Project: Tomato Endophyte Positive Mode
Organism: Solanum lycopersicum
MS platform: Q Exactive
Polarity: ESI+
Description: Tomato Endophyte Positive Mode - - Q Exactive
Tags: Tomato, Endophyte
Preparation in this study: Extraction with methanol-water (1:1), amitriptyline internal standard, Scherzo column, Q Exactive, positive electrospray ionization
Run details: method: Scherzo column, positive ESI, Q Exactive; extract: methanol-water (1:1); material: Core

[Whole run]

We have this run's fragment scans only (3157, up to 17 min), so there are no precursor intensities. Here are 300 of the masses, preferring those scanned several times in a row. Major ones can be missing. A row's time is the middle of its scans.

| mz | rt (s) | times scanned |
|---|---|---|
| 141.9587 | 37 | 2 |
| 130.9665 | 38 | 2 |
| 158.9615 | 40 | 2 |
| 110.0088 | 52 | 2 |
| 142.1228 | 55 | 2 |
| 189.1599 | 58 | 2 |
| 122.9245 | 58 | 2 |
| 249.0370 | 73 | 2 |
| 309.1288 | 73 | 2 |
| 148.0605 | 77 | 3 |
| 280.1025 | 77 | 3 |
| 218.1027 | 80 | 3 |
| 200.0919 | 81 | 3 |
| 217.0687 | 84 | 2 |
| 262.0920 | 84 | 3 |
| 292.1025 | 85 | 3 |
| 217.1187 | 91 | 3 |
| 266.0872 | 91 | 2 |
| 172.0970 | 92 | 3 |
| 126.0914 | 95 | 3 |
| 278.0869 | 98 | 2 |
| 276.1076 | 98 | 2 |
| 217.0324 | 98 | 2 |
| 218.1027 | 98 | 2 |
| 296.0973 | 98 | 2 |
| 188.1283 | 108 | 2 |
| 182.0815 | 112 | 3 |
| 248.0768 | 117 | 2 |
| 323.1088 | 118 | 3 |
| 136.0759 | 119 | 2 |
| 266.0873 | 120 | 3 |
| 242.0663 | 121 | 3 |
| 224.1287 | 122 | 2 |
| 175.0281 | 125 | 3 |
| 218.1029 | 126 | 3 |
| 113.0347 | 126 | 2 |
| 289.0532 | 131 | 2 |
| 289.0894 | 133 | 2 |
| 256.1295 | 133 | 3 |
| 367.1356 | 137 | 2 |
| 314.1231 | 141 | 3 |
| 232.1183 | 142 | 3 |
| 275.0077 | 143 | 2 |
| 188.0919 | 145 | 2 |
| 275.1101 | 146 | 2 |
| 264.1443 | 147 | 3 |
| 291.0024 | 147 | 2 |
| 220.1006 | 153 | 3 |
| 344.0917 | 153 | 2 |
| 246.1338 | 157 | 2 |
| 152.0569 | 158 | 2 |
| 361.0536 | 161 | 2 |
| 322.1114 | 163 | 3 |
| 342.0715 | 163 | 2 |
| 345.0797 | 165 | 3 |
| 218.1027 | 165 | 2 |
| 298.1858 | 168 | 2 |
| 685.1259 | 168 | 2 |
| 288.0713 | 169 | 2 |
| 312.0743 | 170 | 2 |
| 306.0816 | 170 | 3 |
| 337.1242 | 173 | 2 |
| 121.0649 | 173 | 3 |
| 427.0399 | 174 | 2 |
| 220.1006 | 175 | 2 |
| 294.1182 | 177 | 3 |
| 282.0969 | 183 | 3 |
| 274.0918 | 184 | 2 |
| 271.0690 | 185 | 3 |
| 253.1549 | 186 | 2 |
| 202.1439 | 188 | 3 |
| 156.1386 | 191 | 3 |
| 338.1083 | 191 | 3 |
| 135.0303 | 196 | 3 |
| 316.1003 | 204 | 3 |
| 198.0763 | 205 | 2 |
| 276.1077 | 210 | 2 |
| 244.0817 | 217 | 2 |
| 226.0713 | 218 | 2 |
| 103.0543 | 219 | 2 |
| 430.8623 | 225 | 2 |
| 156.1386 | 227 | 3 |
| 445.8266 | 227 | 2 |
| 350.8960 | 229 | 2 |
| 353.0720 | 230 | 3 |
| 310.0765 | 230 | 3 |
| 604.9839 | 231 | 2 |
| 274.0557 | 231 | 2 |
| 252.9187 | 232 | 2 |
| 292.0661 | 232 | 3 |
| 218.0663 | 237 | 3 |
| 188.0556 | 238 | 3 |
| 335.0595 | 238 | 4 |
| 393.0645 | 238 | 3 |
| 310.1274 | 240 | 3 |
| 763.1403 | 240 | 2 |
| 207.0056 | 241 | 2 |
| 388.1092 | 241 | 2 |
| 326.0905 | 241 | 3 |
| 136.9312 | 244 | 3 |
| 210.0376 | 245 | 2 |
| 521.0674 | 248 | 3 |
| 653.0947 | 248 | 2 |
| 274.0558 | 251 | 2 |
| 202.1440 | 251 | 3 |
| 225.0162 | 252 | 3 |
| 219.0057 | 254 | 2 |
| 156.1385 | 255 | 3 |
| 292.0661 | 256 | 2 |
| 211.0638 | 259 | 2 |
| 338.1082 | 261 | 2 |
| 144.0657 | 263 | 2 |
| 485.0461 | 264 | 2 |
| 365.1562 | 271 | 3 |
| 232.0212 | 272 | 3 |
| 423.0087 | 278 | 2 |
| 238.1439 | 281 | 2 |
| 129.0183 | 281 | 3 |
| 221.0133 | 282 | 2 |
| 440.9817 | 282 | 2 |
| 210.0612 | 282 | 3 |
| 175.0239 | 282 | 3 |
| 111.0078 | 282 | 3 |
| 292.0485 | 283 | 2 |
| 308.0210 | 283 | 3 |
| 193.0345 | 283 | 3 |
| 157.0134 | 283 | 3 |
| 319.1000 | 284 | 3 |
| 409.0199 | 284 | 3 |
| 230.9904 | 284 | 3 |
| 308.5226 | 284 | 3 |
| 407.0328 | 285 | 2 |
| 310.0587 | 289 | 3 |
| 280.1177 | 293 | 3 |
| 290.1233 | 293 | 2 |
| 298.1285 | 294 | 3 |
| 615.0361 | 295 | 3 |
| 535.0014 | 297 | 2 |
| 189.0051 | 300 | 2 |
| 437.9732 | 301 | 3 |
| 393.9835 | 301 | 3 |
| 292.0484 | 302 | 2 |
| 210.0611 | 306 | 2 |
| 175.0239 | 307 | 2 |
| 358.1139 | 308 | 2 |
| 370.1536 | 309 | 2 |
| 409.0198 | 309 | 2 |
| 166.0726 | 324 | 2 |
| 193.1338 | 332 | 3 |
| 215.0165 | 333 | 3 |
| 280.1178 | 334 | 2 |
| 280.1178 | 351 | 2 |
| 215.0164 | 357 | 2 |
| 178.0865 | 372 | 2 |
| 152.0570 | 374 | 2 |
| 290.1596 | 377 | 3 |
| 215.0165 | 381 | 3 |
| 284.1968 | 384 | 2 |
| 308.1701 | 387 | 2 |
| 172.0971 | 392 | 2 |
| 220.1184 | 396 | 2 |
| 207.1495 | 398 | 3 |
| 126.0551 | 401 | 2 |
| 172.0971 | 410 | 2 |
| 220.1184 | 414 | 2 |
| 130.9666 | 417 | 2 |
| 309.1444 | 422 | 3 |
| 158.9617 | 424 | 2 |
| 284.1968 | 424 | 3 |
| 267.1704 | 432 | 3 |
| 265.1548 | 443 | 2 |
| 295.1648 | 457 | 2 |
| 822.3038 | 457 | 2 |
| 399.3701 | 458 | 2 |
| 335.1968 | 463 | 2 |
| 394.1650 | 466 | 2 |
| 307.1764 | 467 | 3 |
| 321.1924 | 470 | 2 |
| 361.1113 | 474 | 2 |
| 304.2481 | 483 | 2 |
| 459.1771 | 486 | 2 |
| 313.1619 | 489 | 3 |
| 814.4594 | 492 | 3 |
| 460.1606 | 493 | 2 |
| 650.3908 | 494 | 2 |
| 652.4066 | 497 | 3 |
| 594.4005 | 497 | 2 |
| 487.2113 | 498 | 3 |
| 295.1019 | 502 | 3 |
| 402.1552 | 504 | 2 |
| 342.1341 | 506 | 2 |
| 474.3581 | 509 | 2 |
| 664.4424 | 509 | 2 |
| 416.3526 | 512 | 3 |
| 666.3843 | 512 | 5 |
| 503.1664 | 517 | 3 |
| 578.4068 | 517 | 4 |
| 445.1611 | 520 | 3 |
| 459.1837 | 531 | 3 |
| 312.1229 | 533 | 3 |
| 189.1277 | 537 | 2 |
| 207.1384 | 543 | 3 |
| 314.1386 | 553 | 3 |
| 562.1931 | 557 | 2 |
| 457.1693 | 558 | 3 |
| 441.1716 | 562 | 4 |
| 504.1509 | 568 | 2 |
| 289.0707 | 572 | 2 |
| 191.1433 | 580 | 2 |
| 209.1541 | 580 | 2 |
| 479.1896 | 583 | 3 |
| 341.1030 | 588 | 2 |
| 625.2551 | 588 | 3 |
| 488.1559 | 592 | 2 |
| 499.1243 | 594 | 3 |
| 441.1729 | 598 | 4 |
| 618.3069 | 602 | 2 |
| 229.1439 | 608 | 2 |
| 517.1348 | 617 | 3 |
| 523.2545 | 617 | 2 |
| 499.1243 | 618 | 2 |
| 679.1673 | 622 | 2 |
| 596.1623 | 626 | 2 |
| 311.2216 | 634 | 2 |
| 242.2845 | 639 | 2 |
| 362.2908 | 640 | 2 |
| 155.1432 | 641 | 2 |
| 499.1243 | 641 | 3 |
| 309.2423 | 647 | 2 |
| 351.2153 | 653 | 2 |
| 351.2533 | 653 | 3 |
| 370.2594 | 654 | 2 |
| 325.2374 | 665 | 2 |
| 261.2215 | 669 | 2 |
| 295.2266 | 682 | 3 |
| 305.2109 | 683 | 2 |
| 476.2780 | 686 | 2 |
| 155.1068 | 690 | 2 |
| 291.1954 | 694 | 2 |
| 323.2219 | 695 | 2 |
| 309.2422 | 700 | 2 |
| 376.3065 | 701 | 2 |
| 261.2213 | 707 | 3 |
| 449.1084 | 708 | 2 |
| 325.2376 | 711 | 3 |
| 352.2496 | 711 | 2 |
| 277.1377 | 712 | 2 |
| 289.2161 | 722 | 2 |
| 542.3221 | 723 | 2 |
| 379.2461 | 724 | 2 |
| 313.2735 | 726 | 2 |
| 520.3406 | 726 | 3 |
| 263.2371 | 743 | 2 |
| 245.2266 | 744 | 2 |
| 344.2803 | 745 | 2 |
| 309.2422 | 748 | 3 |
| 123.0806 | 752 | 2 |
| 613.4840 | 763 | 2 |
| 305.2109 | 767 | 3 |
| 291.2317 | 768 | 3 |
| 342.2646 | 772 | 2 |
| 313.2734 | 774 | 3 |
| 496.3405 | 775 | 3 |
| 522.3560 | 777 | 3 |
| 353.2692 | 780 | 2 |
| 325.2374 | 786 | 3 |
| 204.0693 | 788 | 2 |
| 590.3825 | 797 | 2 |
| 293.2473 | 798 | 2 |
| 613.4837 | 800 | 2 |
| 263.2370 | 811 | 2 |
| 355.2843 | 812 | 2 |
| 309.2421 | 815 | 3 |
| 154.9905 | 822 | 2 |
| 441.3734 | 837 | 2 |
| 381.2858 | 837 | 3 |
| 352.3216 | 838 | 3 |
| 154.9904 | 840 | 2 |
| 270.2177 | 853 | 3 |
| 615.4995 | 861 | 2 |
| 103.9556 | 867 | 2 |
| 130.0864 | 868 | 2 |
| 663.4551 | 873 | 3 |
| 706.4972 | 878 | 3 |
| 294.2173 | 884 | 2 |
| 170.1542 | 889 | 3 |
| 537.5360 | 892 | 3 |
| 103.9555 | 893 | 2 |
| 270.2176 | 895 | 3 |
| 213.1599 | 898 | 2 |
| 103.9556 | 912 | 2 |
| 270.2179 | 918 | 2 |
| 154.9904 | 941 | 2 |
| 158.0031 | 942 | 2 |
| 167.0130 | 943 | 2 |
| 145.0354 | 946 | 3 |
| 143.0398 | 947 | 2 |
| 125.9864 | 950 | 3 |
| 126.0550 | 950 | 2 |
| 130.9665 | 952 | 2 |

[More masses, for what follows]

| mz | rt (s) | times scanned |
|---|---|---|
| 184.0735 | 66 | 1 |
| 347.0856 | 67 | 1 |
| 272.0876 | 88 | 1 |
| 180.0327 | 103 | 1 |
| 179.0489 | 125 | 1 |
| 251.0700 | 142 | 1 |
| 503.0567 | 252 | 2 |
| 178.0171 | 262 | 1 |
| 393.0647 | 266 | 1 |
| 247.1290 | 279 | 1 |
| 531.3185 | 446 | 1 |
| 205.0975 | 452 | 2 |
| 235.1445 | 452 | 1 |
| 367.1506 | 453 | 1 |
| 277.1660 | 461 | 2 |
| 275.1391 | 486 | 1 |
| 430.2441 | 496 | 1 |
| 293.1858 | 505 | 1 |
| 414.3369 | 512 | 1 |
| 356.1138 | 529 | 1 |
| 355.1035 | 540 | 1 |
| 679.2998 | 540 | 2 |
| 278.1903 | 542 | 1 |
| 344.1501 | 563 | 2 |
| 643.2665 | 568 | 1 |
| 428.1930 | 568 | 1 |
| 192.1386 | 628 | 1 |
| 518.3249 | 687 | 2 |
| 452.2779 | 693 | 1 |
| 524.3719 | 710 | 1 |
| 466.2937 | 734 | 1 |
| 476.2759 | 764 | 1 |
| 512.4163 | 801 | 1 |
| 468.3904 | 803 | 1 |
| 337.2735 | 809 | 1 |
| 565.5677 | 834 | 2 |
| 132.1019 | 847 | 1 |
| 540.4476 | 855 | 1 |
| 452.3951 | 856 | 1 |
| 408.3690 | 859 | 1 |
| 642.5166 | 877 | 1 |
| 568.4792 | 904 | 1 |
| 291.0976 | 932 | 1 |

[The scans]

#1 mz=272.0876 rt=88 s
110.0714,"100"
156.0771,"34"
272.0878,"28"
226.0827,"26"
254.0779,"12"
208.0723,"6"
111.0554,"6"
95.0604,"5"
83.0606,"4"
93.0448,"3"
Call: Tentatively O=C(CC(O)C(=O)O)NC(Cc1cnc[nH]1)C(=O)O or a related isomer (C10H13N3O6, [M+H]+). (p = 0.53). Likely class: Carboxylic acids and derivatives.
Peaks:
  272.0878: precursor
  254.0779: C10H12N3O5+
  226.0827: C9H12N3O4+
  208.0723: C9H10N3O3+
  156.0771: C6H10N3O2+
  111.0554: C5H7N2O+
  110.0714: C5H8N3+
  95.0604: C5H7N2+
Chance of each structure for C10H13N3O6 [M+H]+:
  O=C(CC(O)C(=O)O)NC(Cc1cnc[nH]1)C(=O)O: 0.36
  O=C(O)CC(O)C(=O)NC(Cc1cnc[nH]1)C(=O)O (in silico): 0.10
  other: 0.54

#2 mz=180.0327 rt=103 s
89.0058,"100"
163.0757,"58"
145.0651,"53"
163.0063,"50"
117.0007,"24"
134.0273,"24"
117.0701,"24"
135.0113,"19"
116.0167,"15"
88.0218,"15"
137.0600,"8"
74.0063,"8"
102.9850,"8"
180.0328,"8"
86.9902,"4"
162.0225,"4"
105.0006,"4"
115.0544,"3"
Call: Likely S-carboxymethyl-l-cysteine, NC(CSCC(=O)O)C(=O)O (C5H9NO4S, [M+H]+). (p = 0.79). Likely class: Carboxylic acids and derivatives.
Peaks:
  180.0328: precursor
  163.0063: C5H7O4S+
  135.0113: C4H7O3S+
  134.0273: C4H8NO2S+
  117.0007: C4H5O2S+
  116.0167: C4H6NOS+
  102.9850: C3H3O2S+
  89.0058: C3H5OS+
  88.0218: C3H6NS+
  86.9902: C3H3OS+
  74.0063: C2H4NS+
Chance of each structure for C5H9NO4S [M+H]+:
  S-carboxymethyl-l-cysteine, NC(CSCC(=O)O)C(=O)O: 0.79
  2-amino-3-(2-hydroxyacetyl)sulfanylpropanoic acid, NC(CSC(=O)CO)C(=O)O: 0.10
  other: 0.11

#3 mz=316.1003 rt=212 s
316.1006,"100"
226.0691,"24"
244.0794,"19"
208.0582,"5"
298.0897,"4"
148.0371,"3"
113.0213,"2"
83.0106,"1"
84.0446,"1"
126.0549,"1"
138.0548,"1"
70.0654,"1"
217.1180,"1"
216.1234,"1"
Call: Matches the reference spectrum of N-Acetylmuramic Acid. Formula C11H19NO8, ion [M+Na]+, structure CC(=O)NC1C(O)OC(CO)C(O)C1OC(C)C(=O)O. (Organooxygen compounds).
Peaks:
  316.1006: precursor
  298.0897: C11H17NNaO7+
  244.0794: C8H15NNaO6+
  226.0691: C8H13NNaO5+
  208.0582: C8H11NNaO4+
  148.0371: C6H7NNaO2+
  138.0548: C7H8NO2+
  126.0549: C6H8NO2+
  113.0213: C3H6NaO3+
  84.0446: C4H6NO+
  83.0106: C2H4NaO2+

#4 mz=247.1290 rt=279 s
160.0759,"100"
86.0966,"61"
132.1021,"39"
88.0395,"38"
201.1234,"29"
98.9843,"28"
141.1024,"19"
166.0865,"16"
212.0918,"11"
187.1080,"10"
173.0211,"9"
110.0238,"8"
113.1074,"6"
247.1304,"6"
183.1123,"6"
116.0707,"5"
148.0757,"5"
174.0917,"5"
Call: Tentatively aspartylleucine, CC(C)CC(NC(=O)C(N)CC(=O)O)C(=O)O or a related isomer (C10H18N2O5, [M+H]+). (p = 0.62). Likely class: Carboxylic acids and derivatives.
Peaks:
  247.1304: precursor
  212.0918: C10H14NO4+
  201.1234: C9H17N2O3+
  187.1080: C8H15N2O3+
  183.1123: C9H15N2O2+
  166.0865: C9H12NO2+
  148.0757: C9H10NO+
  141.1024: C7H13N2O+
  132.1021: C6H14NO2+
  116.0707: C5H10NO2+
  113.1074: C6H13N2+
  110.0238: C5H4NO2+
  88.0395: C3H6NO2+
  86.0966: C5H12N+

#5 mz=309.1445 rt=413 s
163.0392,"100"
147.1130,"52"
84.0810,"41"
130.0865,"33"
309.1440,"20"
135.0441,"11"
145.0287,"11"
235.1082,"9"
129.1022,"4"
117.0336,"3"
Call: Formula C15H20N2O5, ion [M+H]+. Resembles Caffeoyl lysine (NC(CCCCNC(=O)C=Cc1ccc(O)c(O)c1)C(=O)O) but not peak for peak; possibly an isomer.
Peaks:
  309.1440: precursor
  163.0392: C9H7O3+
  147.1130: C6H15N2O2+
  145.0287: C9H5O2+
  135.0441: C8H7O2+
  130.0865: C6H12NO2+
  129.1022: C6H13N2O+
  117.0336: C8H5O+
  84.0810: C5H10N+

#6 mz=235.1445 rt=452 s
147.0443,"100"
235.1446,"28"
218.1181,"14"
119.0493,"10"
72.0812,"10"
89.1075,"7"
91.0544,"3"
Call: Formula C13H18N2O2, ion [M+H]+. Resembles Coumaroyl putrescin (NCCCCNC(=O)C=Cc1ccc(O)cc1) but not peak for peak; possibly an isomer. Class: Phenylpropanoids and polyketides > Cinnamic acids and derivatives.
Peaks:
  235.1446: precursor
  218.1181: C13H16NO2+
  147.0443: C9H7O2+
  119.0493: C8H7O+
  91.0544: C7H7+
  89.1075: C4H13N2+

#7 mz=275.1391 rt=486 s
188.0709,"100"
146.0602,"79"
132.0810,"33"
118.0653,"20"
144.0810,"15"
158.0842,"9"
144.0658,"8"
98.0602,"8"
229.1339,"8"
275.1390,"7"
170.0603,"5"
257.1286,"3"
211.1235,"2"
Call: Tentatively 3-(1H-indol-3-yl)-2-(2-methylpropanamido)propanoic acid, CC(C)C(=O)NC(Cc1c[nH]c2ccccc12)C(=O)O or a related isomer (C15H18N2O3, [M+H]+). (p = 0.52). Likely class: Indoles and derivatives.
Peaks:
  275.1390: precursor
  229.1339: C14H17N2O+
  188.0709: C11H10NO2+
  170.0603: C11H8NO+
  146.0602: C9H8NO+
  144.0810: C10H10N+
  144.0658: C6H10NO3+
  132.0810: C9H10N+
  118.0653: C8H8N+
  98.0602: C5H8NO+

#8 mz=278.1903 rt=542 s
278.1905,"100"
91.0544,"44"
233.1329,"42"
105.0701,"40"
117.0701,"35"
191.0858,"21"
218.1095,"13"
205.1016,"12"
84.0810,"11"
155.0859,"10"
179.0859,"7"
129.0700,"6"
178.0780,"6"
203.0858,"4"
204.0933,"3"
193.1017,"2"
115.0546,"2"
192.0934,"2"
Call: Putatively Amitriptyline (C20H23N, [M+H]+): CN(C)CCC=C1c2ccccc2CCc2ccccc21. (Benzenoids / Dibenzocycloheptenes).
Peaks:
  278.1905: precursor
  233.1329: C18H17+
  218.1095: C17H14+•
  205.1016: C16H13+ (piece *C=C1c2ccccc2CCc2ccccc21)
  193.1017: C15H13+
  191.0858: C15H11+
  179.0859: C14H11+
  178.0780: C14H10+•
  155.0859: C12H11+
  129.0700: C10H9+
  117.0701: C9H9+
  115.0546: C9H7+
  105.0701: C8H9+
  91.0544: C7H7+ benzyl/tropylium
  84.0810: C5H10N+

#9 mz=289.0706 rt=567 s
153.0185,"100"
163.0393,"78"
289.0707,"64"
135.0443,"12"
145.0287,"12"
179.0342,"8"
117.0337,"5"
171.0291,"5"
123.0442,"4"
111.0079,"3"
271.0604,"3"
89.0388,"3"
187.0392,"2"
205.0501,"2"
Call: [M+H]+ of Eriodictyol (C15H12O6); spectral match. O=C1CC(c2ccc(O)c(O)c2)Oc2cc(O)cc(O)c21 Alternative with the same formula: O=C1c2cc(O)cc(O)c2OCC1c1ccc(O)c(O)c1. Compound class: Phenylpropanoids and polyketides > Flavonoids.
Peaks:
  289.0707: precursor
  271.0604: C15H11O5+
  205.0501: C11H9O4+
  187.0392: C11H7O3+
  179.0342: C9H7O4+
  171.0291: C7H7O5+
  163.0393: C9H7O3+
  153.0185: C7H5O4+
  145.0287: C9H5O2+
  135.0443: C8H7O2+
  123.0442: C7H7O2+
  117.0337: C8H5O+
  111.0079: C5H3O3+

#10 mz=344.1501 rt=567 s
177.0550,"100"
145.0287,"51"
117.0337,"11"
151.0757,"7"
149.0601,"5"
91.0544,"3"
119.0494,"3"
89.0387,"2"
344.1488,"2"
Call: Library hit: n-feruloyl-3-methoxytyramine; C19H21NO5; [M+H]+; COc1cc(C=CC(O)=NCCc2ccc(O)c(OC)c2)ccc1O. Class: Cinnamic acids and derivatives.
Peaks:
  344.1488: precursor
  177.0550: C10H9O3+
  151.0757: C9H11O2+
  149.0601: C9H9O2+
  145.0287: C9H5O2+
  119.0494: C8H7O+
  117.0337: C8H5O+

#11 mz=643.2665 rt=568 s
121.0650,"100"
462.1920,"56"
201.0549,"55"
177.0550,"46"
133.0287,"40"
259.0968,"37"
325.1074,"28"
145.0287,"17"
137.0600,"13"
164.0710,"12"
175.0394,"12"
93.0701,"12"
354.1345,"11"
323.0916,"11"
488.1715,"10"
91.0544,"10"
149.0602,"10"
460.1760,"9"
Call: Tentatively Cannabisin E, COc1cc(C(O)C(Oc2ccc(C=CC(=O)NCCc3ccc(O)cc3)cc2OC)C(=O)NCCc2ccc(O)cc2)ccc1O (C36H38N2O9, [M+H]+). (p = 0.57).
Peaks:
  488.1715: C28H26NO7+
  462.1920: C27H28NO6+
  460.1760: C27H26NO6+
  354.1345: C20H20NO5+
  325.1074: C19H17O5+
  323.0916: C19H15O5+
  259.0968: C15H15O4+
  201.0549: C12H9O3+
  177.0550: C10H9O3+
  175.0394: C10H7O3+
  164.0710: C9H10NO2+
  149.0602: C9H9O2+
  145.0287: C9H5O2+
  137.0600: C8H9O2+
  133.0287: C8H5O2+
  121.0650: C8H9O+
  93.0701: C7H9+
  91.0544: C7H7+
Chance of each structure for C36H38N2O9 [M+H]+:
  Cannabisin E, COc1cc(C(O)C(Oc2ccc(C=CC(=O)NCCc3ccc(O)cc3)cc2OC)C(=O)NCCc2ccc(O)cc2)ccc1O: 0.57
  COc1cc(C=CC(=O)NCCc2ccc(O)cc2)cc(OC(C(=O)NCCc2ccc(O)cc2)C(O)c2ccc(O)c(OC)c2)c1: 0.11
  other: 0.32

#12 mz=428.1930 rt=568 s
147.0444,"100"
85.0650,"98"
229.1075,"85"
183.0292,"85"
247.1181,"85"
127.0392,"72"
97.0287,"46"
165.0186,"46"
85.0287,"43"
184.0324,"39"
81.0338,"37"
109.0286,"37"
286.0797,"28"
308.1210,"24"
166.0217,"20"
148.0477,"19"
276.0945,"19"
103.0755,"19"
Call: Tentatively CCC(C)C(=O)OCC1OC(OC(=O)C=Cc2ccc(O)cc2)C(O)C(O)C1O or a related isomer (C20H26O9, [M+NH4]+). (p = 0.51).
Peaks:
  247.1181: C11H19O6+
  229.1075: C11H17O5+
  183.0292: C8H7O5+
  165.0186: C8H5O4+
  147.0444: C9H7O2+
  127.0392: C6H7O3+
  109.0286: C6H5O2+
  103.0755: C5H11O2+
  97.0287: C5H5O2+
  85.0650: C5H9O+
  85.0287: C4H5O2+
  81.0338: C5H5O+

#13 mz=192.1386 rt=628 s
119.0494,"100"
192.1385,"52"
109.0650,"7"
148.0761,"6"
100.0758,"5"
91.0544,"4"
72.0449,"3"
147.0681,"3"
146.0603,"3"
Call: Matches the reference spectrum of DEET. Formula C12H17NO, ion [M+H]+, structure CCN(CC)C(=O)c1cccc(C)c1. (Benzenoids / Benzene and substituted derivatives).
Peaks:
  192.1385: precursor
  119.0494: C8H7O+ (piece *C(=O)c1cccc(C)c1)
  109.0650: C7H9O+
  100.0758: C5H10NO+ (piece *C(=O)N(CC)CC)
  91.0544: C7H7+ (piece *c1cccc(C)c1)
  72.0449: C3H6NO+

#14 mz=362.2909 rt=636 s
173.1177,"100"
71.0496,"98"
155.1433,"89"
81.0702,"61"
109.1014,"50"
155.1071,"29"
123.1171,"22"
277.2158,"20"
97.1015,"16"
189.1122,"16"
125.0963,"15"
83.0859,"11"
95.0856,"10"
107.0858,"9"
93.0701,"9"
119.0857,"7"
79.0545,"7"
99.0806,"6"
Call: A weak lead: FA 19:1;O3, C19H36O5, [M+NH4]+. (p = 0.64).
Peaks:
  277.2158: C18H29O2+
  189.1122: C9H17O4+
  173.1177: C9H17O3+
  155.1433: C10H19O+
  155.1071: C9H15O2+
  125.0963: C8H13O+
  123.1171: C9H15+
  119.0857: C9H11+
  109.1014: C8H13+
  107.0858: C8H11+
  99.0806: C6H11O+
  97.1015: C7H13+
  95.0856: C7H11+
  93.0701: C7H9+
  83.0859: C6H11+
  81.0702: C6H9+
  79.0545: C6H7+
  71.0496: C4H7O+

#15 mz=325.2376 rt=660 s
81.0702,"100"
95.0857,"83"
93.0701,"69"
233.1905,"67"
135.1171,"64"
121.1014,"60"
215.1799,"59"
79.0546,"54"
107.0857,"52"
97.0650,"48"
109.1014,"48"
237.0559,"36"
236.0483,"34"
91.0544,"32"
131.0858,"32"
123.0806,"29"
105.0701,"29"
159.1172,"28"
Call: Probably MG 16:3, C19H32O4, as [M+H]+. (p = 0.85).
Peaks:
  233.1905: C16H25O+
  215.1799: C16H23+
  159.1172: C12H15+
  135.1171: C10H15+
  131.0858: C10H11+
  123.0806: C8H11O+
  121.1014: C9H13+
  109.1014: C8H13+
  107.0857: C8H11+
  105.0701: C8H9+
  97.0650: C6H9O+
  95.0857: C7H11+
  93.0701: C7H9+
  91.0544: C7H7+
  81.0702: C6H9+
  79.0546: C6H7+

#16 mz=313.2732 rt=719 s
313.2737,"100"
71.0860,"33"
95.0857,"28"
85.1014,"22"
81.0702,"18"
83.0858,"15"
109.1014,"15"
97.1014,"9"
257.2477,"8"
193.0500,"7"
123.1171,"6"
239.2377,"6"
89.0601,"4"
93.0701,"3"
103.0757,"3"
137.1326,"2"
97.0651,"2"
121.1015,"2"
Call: Probably MG 16:0, C19H38O4, as [M+H-H2O]+. (p = 0.78).
Peaks:
  313.2737: precursor
  257.2477: C16H33O2+
  239.2377: C16H31O+
  137.1326: C10H17+
  123.1171: C9H15+
  121.1015: C9H13+
  109.1014: C8H13+
  103.0757: C5H11O2+
  97.1014: C7H13+
  97.0651: C6H9O+
  95.0857: C7H11+
  93.0701: C7H9+
  85.1014: C6H13+
  83.0858: C6H11+
  81.0702: C6H9+
  71.0860: C5H11+

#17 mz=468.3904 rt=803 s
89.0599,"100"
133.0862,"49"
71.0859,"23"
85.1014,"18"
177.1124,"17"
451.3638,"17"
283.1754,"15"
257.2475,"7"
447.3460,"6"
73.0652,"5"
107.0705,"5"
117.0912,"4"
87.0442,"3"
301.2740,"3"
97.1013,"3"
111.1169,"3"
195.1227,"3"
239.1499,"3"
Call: Tentatively Hexaethylene glycol monododecyl ether, CCCCCCCCCCCCOCCOCCOCCOCCOCCOCCO or a related isomer (C24H50O7, [M+NH4]+). (p = 0.56). Likely class: Organooxygen compounds.
Peaks:
  451.3638: C24H51O7+
  283.1754: C12H27O7+
  257.2475: C16H33O2+
  107.0705: C4H11O3+
  85.1014: C6H13+
  73.0652: C4H9O+
  71.0859: C5H11+

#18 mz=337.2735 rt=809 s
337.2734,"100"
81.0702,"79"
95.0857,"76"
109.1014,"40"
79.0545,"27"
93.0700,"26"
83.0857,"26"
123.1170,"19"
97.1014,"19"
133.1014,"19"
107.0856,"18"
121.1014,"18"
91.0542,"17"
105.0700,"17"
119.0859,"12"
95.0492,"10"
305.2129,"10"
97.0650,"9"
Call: A weak lead: MG 18:2, C21H38O4, [M+H-H2O]+. (p = 0.58).
Peaks:
  337.2734: precursor
  133.1014: C10H13+
  123.1170: C9H15+
  121.1014: C9H13+
  119.0859: C9H11+
  109.1014: C8H13+
  107.0856: C8H11+
  105.0700: C8H9+
  97.1014: C7H13+
  97.0650: C6H9O+
  95.0857: C7H11+
  95.0492: C6H7O+
  93.0700: C7H9+
  91.0542: C7H7+
  83.0857: C6H11+
  81.0702: C6H9+
  79.0545: C6H7+

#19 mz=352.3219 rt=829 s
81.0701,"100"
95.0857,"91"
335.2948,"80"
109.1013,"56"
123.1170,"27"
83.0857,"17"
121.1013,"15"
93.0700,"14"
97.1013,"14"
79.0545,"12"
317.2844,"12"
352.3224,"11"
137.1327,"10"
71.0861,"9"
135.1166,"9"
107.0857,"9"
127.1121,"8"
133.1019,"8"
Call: A weak lead: FA 22:3, C22H38O2, [M+NH4]+. (p = 0.55).
Peaks:
  352.3224: precursor
  335.2948: C22H39O2+
  317.2844: C22H37O+
  137.1327: C10H17+
  135.1166: C10H15+
  133.1019: C10H13+
  127.1121: C8H15O+
  123.1170: C9H15+
  121.1013: C9H13+
  109.1013: C8H13+
  107.0857: C8H11+
  97.1013: C7H13+
  95.0857: C7H11+
  93.0700: C7H9+
  83.0857: C6H11+
  81.0701: C6H9+
  79.0545: C6H7+
  71.0861: C5H11+

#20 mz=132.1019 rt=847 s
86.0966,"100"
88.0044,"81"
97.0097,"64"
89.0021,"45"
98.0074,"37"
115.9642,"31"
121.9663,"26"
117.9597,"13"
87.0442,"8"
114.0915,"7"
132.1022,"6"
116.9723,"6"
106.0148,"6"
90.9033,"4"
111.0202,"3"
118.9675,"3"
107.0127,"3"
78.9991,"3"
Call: Tentatively Leucine, CC(C)CC(N)C(=O)O or a related isomer (C6H13NO2, [M+H]+). Some main peaks are unassigned, so the spectrum may be mixed.

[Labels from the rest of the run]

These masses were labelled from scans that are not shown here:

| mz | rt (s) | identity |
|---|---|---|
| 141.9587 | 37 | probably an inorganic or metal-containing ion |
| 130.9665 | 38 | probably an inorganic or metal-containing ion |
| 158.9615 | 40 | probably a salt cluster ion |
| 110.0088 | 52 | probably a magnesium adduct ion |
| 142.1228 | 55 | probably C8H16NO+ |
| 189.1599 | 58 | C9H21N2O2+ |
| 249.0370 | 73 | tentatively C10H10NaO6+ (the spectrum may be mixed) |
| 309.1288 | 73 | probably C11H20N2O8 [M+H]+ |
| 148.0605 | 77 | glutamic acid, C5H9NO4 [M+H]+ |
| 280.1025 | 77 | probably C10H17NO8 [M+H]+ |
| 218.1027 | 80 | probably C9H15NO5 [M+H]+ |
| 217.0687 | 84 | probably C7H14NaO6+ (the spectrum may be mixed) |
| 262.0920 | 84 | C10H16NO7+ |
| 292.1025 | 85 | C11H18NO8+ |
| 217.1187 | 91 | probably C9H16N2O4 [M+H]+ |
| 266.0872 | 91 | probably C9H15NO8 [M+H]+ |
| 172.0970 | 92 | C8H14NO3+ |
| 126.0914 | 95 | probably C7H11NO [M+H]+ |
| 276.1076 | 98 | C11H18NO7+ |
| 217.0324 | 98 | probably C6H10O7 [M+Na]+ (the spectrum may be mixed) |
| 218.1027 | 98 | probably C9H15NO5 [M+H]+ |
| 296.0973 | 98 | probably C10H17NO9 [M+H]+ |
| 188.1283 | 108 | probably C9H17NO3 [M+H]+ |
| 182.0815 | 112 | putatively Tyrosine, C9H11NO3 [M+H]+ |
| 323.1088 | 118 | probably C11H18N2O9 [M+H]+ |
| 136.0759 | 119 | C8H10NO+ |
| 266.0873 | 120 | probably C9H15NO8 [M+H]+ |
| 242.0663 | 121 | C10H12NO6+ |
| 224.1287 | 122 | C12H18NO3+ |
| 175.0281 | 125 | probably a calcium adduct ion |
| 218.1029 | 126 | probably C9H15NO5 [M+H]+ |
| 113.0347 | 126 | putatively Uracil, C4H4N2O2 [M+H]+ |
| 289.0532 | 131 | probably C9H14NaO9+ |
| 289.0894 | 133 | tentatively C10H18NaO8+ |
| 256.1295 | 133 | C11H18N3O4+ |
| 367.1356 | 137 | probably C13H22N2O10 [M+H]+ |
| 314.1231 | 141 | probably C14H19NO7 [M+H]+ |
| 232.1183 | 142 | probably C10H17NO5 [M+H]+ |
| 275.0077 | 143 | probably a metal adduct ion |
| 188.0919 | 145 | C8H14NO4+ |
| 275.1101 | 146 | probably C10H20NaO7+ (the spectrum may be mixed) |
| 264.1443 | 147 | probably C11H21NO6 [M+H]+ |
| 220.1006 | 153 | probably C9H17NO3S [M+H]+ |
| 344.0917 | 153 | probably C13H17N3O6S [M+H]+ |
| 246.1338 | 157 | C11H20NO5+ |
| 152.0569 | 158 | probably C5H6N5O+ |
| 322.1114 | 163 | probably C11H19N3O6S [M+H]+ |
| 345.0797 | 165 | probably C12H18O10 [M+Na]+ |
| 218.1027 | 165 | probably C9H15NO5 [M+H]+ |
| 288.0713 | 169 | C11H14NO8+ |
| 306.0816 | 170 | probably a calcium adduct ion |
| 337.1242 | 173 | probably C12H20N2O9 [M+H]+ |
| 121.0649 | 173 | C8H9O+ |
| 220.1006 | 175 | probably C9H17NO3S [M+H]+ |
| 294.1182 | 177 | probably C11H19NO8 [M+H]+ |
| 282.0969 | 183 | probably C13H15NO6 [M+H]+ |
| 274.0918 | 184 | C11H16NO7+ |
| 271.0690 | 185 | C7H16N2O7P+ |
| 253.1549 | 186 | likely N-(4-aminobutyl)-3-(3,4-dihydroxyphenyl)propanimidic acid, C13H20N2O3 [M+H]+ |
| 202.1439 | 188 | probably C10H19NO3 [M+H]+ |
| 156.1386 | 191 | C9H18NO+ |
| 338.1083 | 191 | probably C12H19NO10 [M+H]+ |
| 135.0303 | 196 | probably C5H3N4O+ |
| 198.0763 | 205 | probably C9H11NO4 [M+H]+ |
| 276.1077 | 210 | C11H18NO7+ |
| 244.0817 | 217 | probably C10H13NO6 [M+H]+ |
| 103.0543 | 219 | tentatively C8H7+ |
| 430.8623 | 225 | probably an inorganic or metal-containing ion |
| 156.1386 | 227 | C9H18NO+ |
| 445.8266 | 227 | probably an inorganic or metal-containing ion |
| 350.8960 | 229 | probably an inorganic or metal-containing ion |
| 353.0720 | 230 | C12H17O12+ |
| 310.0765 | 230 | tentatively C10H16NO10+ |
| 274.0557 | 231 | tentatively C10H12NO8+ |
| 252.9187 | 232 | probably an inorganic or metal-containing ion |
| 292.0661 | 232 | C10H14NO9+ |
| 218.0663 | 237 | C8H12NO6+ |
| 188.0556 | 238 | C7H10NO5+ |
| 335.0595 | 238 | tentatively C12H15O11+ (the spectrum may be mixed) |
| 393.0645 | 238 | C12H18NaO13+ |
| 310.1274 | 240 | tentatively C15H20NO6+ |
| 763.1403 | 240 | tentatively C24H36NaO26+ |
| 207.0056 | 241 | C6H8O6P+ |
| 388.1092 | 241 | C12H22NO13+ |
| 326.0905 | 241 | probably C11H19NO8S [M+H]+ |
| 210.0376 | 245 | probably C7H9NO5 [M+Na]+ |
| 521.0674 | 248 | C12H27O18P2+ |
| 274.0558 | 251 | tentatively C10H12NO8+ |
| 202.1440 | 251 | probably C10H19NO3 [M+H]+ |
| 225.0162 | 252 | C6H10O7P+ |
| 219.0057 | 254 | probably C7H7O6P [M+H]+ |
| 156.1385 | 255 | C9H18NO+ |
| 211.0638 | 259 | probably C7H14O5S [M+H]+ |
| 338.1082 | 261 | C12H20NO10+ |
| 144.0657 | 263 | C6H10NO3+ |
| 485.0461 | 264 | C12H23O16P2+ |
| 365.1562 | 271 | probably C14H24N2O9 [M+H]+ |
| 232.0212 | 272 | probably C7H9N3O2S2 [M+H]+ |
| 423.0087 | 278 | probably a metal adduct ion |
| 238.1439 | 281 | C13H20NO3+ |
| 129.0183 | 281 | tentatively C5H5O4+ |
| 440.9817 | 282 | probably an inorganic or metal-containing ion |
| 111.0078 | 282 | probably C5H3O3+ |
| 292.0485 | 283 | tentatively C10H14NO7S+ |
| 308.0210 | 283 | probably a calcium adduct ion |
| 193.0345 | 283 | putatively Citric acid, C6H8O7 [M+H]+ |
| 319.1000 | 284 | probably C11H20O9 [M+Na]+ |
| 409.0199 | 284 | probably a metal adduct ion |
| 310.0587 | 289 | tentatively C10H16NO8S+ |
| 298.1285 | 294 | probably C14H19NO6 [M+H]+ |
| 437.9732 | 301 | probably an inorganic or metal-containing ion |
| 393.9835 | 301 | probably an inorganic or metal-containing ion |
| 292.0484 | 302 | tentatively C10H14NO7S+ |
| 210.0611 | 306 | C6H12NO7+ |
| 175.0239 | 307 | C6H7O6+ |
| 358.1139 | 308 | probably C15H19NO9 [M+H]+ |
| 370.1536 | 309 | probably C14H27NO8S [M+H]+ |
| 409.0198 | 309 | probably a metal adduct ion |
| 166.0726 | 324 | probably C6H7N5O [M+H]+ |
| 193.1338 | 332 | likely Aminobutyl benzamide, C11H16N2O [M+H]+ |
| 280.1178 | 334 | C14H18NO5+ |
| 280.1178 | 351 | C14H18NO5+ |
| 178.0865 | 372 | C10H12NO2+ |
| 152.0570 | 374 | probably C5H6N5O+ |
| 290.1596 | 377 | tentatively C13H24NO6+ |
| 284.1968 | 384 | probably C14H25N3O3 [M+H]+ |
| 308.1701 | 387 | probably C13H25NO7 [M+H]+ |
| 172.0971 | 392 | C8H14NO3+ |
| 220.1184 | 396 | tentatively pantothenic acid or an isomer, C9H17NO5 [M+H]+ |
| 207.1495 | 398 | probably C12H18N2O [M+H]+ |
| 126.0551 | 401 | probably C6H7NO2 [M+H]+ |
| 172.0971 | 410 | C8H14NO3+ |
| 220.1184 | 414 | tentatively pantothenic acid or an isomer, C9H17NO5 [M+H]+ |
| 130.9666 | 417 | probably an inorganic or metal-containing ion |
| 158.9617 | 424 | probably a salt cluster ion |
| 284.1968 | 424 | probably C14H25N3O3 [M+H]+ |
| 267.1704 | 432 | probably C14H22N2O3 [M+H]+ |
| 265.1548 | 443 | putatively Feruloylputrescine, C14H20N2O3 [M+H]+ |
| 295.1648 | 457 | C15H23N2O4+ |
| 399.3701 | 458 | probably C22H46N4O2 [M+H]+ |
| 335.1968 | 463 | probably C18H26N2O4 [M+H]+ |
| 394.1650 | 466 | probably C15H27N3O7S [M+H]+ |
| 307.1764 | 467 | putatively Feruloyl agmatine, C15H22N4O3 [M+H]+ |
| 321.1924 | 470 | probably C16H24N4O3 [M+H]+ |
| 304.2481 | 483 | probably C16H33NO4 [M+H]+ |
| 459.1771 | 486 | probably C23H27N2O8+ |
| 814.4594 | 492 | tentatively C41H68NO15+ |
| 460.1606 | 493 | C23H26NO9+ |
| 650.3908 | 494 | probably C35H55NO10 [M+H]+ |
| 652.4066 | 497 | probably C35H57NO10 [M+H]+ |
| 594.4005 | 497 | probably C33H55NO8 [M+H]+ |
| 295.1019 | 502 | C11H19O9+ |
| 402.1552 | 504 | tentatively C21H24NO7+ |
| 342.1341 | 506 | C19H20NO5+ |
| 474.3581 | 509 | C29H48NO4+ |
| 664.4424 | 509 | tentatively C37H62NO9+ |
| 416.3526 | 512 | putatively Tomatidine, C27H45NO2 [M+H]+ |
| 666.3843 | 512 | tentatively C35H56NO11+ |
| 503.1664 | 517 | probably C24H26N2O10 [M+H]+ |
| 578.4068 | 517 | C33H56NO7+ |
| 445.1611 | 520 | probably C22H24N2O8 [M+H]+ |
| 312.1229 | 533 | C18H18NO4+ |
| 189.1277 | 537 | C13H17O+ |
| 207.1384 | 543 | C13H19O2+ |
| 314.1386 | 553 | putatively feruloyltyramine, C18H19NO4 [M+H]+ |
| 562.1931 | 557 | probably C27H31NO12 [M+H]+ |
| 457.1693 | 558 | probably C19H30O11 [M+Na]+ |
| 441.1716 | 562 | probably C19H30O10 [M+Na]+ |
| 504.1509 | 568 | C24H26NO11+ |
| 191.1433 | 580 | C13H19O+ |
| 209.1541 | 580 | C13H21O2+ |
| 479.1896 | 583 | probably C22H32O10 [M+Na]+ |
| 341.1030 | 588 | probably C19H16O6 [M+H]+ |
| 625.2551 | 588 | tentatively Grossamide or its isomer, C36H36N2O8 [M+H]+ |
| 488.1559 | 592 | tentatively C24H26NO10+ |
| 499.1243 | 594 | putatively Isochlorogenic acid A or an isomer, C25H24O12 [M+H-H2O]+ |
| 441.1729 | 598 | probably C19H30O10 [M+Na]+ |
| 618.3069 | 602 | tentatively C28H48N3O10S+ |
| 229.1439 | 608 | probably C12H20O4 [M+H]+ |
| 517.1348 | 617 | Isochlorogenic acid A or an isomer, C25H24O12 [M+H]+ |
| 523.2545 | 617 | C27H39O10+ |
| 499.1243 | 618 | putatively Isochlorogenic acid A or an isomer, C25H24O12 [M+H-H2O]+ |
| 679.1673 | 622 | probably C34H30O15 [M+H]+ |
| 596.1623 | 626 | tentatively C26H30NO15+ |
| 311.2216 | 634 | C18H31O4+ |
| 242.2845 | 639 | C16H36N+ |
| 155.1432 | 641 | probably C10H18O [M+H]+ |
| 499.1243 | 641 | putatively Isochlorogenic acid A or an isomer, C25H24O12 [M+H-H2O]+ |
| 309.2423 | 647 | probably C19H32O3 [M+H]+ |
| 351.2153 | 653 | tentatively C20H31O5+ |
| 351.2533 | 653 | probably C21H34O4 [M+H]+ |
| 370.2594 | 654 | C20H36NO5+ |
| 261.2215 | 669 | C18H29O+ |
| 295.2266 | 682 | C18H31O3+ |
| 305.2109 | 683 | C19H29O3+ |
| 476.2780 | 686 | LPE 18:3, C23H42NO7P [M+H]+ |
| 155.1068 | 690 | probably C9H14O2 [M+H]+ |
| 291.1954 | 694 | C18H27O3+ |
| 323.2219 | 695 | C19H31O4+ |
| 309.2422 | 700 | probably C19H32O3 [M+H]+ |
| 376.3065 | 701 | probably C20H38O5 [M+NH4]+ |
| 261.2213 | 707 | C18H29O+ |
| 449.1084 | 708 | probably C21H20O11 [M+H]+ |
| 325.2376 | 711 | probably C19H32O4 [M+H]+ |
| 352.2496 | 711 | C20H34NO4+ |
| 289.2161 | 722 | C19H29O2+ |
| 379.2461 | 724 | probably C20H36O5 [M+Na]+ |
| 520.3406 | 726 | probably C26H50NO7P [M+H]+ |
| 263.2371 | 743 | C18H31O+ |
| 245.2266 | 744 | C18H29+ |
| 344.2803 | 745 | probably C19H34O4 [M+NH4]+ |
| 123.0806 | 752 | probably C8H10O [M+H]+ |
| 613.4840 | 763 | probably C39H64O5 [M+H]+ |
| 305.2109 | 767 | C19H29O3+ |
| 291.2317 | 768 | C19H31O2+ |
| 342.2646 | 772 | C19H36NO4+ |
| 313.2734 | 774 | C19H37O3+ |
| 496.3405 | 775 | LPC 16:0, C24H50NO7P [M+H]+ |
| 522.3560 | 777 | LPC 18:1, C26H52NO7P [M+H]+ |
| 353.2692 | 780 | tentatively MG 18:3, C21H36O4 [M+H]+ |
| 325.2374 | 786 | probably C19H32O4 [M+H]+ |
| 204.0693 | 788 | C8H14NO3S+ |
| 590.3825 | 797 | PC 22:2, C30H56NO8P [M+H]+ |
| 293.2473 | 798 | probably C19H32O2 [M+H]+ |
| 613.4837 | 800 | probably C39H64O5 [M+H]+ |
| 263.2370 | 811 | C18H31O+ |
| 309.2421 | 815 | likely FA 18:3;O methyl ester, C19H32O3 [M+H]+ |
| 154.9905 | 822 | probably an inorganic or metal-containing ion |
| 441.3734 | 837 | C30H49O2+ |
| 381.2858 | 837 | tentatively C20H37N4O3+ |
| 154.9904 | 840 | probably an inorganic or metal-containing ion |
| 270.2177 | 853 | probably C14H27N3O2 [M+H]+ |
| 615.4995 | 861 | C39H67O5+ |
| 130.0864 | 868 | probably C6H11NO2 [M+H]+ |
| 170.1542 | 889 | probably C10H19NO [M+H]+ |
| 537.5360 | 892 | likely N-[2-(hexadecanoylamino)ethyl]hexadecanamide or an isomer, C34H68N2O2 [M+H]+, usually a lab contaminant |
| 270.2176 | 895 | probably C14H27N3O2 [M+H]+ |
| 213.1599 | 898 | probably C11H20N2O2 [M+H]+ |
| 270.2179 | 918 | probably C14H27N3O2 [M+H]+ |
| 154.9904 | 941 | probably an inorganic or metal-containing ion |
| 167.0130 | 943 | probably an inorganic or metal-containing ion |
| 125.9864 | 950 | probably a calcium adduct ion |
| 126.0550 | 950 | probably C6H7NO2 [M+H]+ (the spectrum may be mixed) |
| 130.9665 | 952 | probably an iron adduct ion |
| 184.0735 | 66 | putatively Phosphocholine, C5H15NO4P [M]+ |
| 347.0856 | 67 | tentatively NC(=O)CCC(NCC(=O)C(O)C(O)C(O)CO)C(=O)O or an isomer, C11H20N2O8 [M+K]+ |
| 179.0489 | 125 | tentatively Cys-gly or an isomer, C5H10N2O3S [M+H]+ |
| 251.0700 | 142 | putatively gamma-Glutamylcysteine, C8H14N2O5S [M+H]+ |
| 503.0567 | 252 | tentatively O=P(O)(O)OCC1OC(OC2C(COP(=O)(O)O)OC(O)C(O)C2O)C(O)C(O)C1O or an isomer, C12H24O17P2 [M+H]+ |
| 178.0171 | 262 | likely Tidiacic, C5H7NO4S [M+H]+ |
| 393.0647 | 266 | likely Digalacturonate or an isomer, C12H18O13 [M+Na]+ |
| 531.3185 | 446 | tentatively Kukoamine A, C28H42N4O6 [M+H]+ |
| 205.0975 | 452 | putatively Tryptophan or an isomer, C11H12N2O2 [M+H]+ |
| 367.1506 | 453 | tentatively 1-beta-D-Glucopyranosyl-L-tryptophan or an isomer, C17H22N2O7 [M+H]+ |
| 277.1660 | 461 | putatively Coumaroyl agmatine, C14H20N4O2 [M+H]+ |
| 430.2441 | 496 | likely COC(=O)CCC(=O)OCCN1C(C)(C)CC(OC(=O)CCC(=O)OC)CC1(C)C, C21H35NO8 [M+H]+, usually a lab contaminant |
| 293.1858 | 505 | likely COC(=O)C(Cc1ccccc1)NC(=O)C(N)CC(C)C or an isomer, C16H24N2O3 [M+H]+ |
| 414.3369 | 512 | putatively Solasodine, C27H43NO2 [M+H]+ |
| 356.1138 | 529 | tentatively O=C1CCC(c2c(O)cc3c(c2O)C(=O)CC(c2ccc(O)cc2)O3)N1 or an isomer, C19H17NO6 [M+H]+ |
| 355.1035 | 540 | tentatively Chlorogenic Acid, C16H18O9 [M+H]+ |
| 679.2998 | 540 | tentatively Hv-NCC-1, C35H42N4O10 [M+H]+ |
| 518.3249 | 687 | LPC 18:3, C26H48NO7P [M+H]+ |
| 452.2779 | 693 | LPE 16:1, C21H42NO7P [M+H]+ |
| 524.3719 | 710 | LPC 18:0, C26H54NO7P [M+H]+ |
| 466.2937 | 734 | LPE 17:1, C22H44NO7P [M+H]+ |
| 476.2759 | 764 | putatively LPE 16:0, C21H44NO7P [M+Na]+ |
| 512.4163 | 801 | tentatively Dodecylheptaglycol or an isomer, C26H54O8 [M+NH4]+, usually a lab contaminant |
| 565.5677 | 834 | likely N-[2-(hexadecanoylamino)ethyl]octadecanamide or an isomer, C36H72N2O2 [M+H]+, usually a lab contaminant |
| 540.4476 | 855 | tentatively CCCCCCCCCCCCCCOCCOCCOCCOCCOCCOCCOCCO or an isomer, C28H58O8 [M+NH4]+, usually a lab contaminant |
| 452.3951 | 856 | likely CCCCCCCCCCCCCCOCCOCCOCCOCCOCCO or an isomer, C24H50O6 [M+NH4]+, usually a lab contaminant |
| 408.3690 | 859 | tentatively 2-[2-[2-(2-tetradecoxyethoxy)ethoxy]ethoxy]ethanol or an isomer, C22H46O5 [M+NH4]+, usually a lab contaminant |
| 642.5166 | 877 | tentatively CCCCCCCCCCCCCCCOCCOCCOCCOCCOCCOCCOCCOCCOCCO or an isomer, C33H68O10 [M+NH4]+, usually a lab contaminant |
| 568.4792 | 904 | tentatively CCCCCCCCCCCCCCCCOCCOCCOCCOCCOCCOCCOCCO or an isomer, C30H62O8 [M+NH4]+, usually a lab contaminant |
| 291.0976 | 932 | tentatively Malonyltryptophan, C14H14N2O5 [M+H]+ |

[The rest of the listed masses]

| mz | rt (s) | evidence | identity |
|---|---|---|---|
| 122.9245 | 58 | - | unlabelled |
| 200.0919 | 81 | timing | probably [M+H-H2O]+ of the molecule that gives 218.1027 (C9H15NO5) |
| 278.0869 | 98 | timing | probably [M+H-H2O]+ of the molecule that gives 296.0973 (C10H17NO9) |
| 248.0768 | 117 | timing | probably [M+H-H2O]+ of the molecule that gives 266.0873 (C9H15NO8) |
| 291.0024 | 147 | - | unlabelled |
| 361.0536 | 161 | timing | probably [M+K]+ of the molecule that gives 345.0797 (C12H18O10) |
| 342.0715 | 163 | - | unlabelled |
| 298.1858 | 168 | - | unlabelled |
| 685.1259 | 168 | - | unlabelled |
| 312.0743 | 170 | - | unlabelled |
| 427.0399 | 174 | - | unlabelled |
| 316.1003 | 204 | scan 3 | putatively N-Acetylmuramic Acid, C11H19NO8 [M+Na]+ |
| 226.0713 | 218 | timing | probably [M+H-H2O]+ of the molecule that gives 244.0817 (C10H13NO6) |
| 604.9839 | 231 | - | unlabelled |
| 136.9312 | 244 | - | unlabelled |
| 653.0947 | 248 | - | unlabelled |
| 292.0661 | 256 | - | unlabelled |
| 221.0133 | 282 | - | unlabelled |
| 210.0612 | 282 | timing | probably [M+NH4]+ of the molecule that gives 193.0345 (putatively Citric acid) |
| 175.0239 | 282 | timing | probably [M+H-H2O]+ of the molecule that gives 193.0345 (putatively Citric acid) |
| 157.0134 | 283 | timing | probably [M+H-2H2O]+ of the molecule that gives 193.0345 (putatively Citric acid) |
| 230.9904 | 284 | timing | probably [M+K]+ of the molecule that gives 193.0345 (putatively Citric acid) |
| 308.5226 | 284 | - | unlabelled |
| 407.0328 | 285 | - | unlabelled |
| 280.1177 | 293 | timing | probably [M+H-H2O]+ of the molecule that gives 298.1285 (C14H19NO6) |
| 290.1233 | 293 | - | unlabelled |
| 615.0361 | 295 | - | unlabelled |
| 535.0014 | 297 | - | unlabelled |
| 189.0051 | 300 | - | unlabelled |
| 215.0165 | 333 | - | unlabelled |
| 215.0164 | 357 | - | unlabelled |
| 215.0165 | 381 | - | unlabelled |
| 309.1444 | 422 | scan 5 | tentatively Caffeoyl lysine or an isomer, C15H20N2O5 [M+H]+ |
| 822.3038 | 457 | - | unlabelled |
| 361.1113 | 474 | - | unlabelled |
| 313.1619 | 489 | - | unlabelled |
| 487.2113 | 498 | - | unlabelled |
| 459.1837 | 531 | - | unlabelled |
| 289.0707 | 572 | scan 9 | putatively Eriodictyol or an isomer, C15H12O6 [M+H]+ |
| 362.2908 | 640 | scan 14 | tentatively FA 19:1;O3, C19H36O5 [M+NH4]+ |
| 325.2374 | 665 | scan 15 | likely MG 16:3, C19H32O4 [M+H]+ |
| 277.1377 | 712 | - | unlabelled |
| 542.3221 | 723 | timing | probably [M+Na]+ of the molecule that gives 520.3406 (C26H50NO7P) |
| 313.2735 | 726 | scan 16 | likely MG 16:0, C19H38O4 [M+H-H2O]+ |
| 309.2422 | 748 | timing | probably [M+H-H2O]+ of the molecule that gives 344.2803 (C19H34O4) |
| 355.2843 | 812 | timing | probably [M+H]+ of the molecule that gives 337.2735 (tentatively MG 18:2) |
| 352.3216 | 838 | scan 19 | tentatively FA 22:3, C22H38O2 [M+NH4]+ |
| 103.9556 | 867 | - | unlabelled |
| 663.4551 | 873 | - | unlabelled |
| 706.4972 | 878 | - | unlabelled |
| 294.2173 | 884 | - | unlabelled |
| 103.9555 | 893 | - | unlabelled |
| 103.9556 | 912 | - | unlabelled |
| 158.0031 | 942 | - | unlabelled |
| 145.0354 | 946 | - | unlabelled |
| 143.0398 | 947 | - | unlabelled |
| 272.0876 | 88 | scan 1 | tentatively O=C(CC(O)C(=O)O)NC(Cc1cnc[nH]1)C(=O)O or an isomer, C10H13N3O6 [M+H]+ |
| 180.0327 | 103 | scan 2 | likely S-carboxymethyl-l-cysteine, C5H9NO4S [M+H]+ |
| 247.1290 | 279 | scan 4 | tentatively aspartylleucine or an isomer, C10H18N2O5 [M+H]+ |
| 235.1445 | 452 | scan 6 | tentatively Coumaroyl putrescin or an isomer, C13H18N2O2 [M+H]+ |
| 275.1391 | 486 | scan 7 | tentatively 3-(1H-indol-3-yl)-2-(2-methylpropanamido)propanoic acid or an isomer, C15H18N2O3 [M+H]+ |
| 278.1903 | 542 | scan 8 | putatively Amitriptyline, C20H23N [M+H]+ |
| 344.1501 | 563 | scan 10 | putatively n-feruloyl-3-methoxytyramine, C19H21NO5 [M+H]+ |
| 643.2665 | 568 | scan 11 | tentatively Cannabisin E, C36H38N2O9 [M+H]+ |
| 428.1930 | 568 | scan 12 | tentatively CCC(C)C(=O)OCC1OC(OC(=O)C=Cc2ccc(O)cc2)C(O)C(O)C1O or an isomer, C20H26O9 [M+NH4]+ |
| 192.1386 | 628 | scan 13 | putatively DEET, C12H17NO [M+H]+ |
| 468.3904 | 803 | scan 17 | tentatively Hexaethylene glycol monododecyl ether or an isomer, C24H50O7 [M+NH4]+, usually a lab contaminant |
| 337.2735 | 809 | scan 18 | tentatively MG 18:2, C21H38O4 [M+H-H2O]+ |
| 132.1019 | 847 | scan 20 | tentatively Leucine or an isomer, C6H13NO2 [M+H]+ (the spectrum may be mixed) |

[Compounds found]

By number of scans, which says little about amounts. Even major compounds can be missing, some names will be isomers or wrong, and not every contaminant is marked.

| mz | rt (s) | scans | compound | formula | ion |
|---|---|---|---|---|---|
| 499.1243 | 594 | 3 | putatively Isochlorogenic acid A or an isomer | C25H24O12 | [M+H-H2O]+ |
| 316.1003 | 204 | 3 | putatively N-Acetylmuramic Acid | C11H19NO8 | [M+Na]+ |
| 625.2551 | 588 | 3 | tentatively Grossamide or its isomer | C36H36N2O8 | [M+H]+ |
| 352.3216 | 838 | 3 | tentatively FA 22:3 | C22H38O2 | [M+NH4]+ |
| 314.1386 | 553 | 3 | putatively feruloyltyramine | C18H19NO4 | [M+H]+ |
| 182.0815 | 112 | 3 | putatively Tyrosine | C9H11NO3 | [M+H]+ |
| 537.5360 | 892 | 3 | likely N-[2-(hexadecanoylamino)ethyl]hexadecanamide or an isomer, usually a lab contaminant | C34H68N2O2 | [M+H]+ |
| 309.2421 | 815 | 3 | likely FA 18:3;O methyl ester | C19H32O3 | [M+H]+ |
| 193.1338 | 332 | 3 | likely Aminobutyl benzamide | C11H16N2O | [M+H]+ |
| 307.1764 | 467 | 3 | putatively Feruloyl agmatine | C15H22N4O3 | [M+H]+ |
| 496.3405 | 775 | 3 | LPC 16:0 | C24H50NO7P | [M+H]+ |
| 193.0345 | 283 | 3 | putatively Citric acid | C6H8O7 | [M+H]+ |
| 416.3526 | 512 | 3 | putatively Tomatidine | C27H45NO2 | [M+H]+ |
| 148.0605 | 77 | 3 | glutamic acid | C5H9NO4 | [M+H]+ |
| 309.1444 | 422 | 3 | tentatively Caffeoyl lysine or an isomer | C15H20N2O5 | [M+H]+ |
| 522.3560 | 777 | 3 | LPC 18:1 | C26H52NO7P | [M+H]+ |
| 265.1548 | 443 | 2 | putatively Feruloylputrescine | C14H20N2O3 | [M+H]+ |
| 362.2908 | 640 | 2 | tentatively FA 19:1;O3 | C19H36O5 | [M+NH4]+ |
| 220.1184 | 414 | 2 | tentatively pantothenic acid or an isomer | C9H17NO5 | [M+H]+ |
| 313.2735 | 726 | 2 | likely MG 16:0 | C19H38O4 | [M+H-H2O]+ |
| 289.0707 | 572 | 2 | putatively Eriodictyol or an isomer | C15H12O6 | [M+H]+ |
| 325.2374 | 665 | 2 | likely MG 16:3 | C19H32O4 | [M+H]+ |
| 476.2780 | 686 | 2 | LPE 18:3 | C23H42NO7P | [M+H]+ |
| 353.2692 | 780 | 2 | tentatively MG 18:3 | C21H36O4 | [M+H]+ |
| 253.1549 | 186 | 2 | likely N-(4-aminobutyl)-3-(3,4-dihydroxyphenyl)propanimidic acid | C13H20N2O3 | [M+H]+ |
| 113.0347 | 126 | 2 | putatively Uracil | C4H4N2O2 | [M+H]+ |
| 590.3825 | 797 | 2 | PC 22:2 | C30H56NO8P | [M+H]+ |
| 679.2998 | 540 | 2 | tentatively Hv-NCC-1 | C35H42N4O10 | [M+H]+ |
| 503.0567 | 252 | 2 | tentatively O=P(O)(O)OCC1OC(OC2C(COP(=O)(O)O)OC(O)C(O)C2O)C(O)C(O)C1O or an isomer | C12H24O17P2 | [M+H]+ |
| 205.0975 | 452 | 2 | putatively Tryptophan or an isomer | C11H12N2O2 | [M+H]+ |
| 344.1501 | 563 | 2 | putatively n-feruloyl-3-methoxytyramine | C19H21NO5 | [M+H]+ |
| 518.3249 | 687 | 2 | LPC 18:3 | C26H48NO7P | [M+H]+ |
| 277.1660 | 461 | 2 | putatively Coumaroyl agmatine | C14H20N4O2 | [M+H]+ |
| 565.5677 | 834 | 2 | likely N-[2-(hexadecanoylamino)ethyl]octadecanamide or an isomer, usually a lab contaminant | C36H72N2O2 | [M+H]+ |
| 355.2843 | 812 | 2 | tentatively MG 18:2 | C21H38O4 | probably [M+H]+ |
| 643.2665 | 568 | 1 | tentatively Cannabisin E | C36H38N2O9 | [M+H]+ |
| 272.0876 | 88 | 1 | tentatively O=C(CC(O)C(=O)O)NC(Cc1cnc[nH]1)C(=O)O or an isomer | C10H13N3O6 | [M+H]+ |
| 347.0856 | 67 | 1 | tentatively NC(=O)CCC(NCC(=O)C(O)C(O)C(O)CO)C(=O)O or an isomer | C11H20N2O8 | [M+K]+ |
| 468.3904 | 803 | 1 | tentatively Hexaethylene glycol monododecyl ether or an isomer, usually a lab contaminant | C24H50O7 | [M+NH4]+ |
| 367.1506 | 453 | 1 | tentatively 1-beta-D-Glucopyranosyl-L-tryptophan or an isomer | C17H22N2O7 | [M+H]+ |
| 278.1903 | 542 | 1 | putatively Amitriptyline | C20H23N | [M+H]+ |
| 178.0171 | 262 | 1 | likely Tidiacic | C5H7NO4S | [M+H]+ |
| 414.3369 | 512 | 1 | putatively Solasodine | C27H43NO2 | [M+H]+ |
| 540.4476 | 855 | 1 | tentatively CCCCCCCCCCCCCCOCCOCCOCCOCCOCCOCCOCCO or an isomer, usually a lab contaminant | C28H58O8 | [M+NH4]+ |
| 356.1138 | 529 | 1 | tentatively O=C1CCC(c2c(O)cc3c(c2O)C(=O)CC(c2ccc(O)cc2)O3)N1 or an isomer | C19H17NO6 | [M+H]+ |
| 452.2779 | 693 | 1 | LPE 16:1 | C21H42NO7P | [M+H]+ |
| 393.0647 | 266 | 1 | likely Digalacturonate or an isomer | C12H18O13 | [M+Na]+ |
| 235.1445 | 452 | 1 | tentatively Coumaroyl putrescin or an isomer | C13H18N2O2 | [M+H]+ |
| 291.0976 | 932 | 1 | tentatively Malonyltryptophan | C14H14N2O5 | [M+H]+ |
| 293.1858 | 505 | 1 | likely COC(=O)C(Cc1ccccc1)NC(=O)C(N)CC(C)C or an isomer | C16H24N2O3 | [M+H]+ |
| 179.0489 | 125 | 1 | tentatively Cys-gly or an isomer | C5H10N2O3S | [M+H]+ |
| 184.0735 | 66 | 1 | putatively Phosphocholine | C5H15NO4P | [M]+ |
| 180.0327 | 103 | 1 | likely S-carboxymethyl-l-cysteine | C5H9NO4S | [M+H]+ |
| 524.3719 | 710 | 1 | LPC 18:0 | C26H54NO7P | [M+H]+ |
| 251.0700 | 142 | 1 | putatively gamma-Glutamylcysteine | C8H14N2O5S | [M+H]+ |
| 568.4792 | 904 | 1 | tentatively CCCCCCCCCCCCCCCCOCCOCCOCCOCCOCCOCCOCCO or an isomer, usually a lab contaminant | C30H62O8 | [M+NH4]+ |
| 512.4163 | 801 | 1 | tentatively Dodecylheptaglycol or an isomer, usually a lab contaminant | C26H54O8 | [M+NH4]+ |
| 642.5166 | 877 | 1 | tentatively CCCCCCCCCCCCCCCOCCOCCOCCOCCOCCOCCOCCOCCOCCO or an isomer, usually a lab contaminant | C33H68O10 | [M+NH4]+ |
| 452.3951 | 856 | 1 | likely CCCCCCCCCCCCCCOCCOCCOCCOCCOCCO or an isomer, usually a lab contaminant | C24H50O6 | [M+NH4]+ |
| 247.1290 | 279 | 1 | tentatively aspartylleucine or an isomer | C10H18N2O5 | [M+H]+ |
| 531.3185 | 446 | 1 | tentatively Kukoamine A | C28H42N4O6 | [M+H]+ |
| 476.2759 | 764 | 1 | putatively LPE 16:0 | C21H44NO7P | [M+Na]+ |
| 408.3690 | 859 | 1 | tentatively 2-[2-[2-(2-tetradecoxyethoxy)ethoxy]ethoxy]ethanol or an isomer, usually a lab contaminant | C22H46O5 | [M+NH4]+ |
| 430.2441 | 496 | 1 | likely COC(=O)CCC(=O)OCCN1C(C)(C)CC(OC(=O)CCC(=O)OC)CC1(C)C, usually a lab contaminant | C21H35NO8 | [M+H]+ |
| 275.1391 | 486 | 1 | tentatively 3-(1H-indol-3-yl)-2-(2-methylpropanamido)propanoic acid or an isomer | C15H18N2O3 | [M+H]+ |
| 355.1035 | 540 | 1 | tentatively Chlorogenic Acid | C16H18O9 | [M+H]+ |
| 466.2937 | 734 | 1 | LPE 17:1 | C22H44NO7P | [M+H]+ |
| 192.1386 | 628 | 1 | putatively DEET | C12H17NO | [M+H]+ |
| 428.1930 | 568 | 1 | tentatively CCC(C)C(=O)OCC1OC(OC(=O)C=Cc2ccc(O)cc2)C(O)C(O)C1O or an isomer | C20H26O9 | [M+NH4]+ |
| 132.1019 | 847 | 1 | tentatively Leucine or an isomer (the spectrum may be mixed) | C6H13NO2 | [M+H]+ |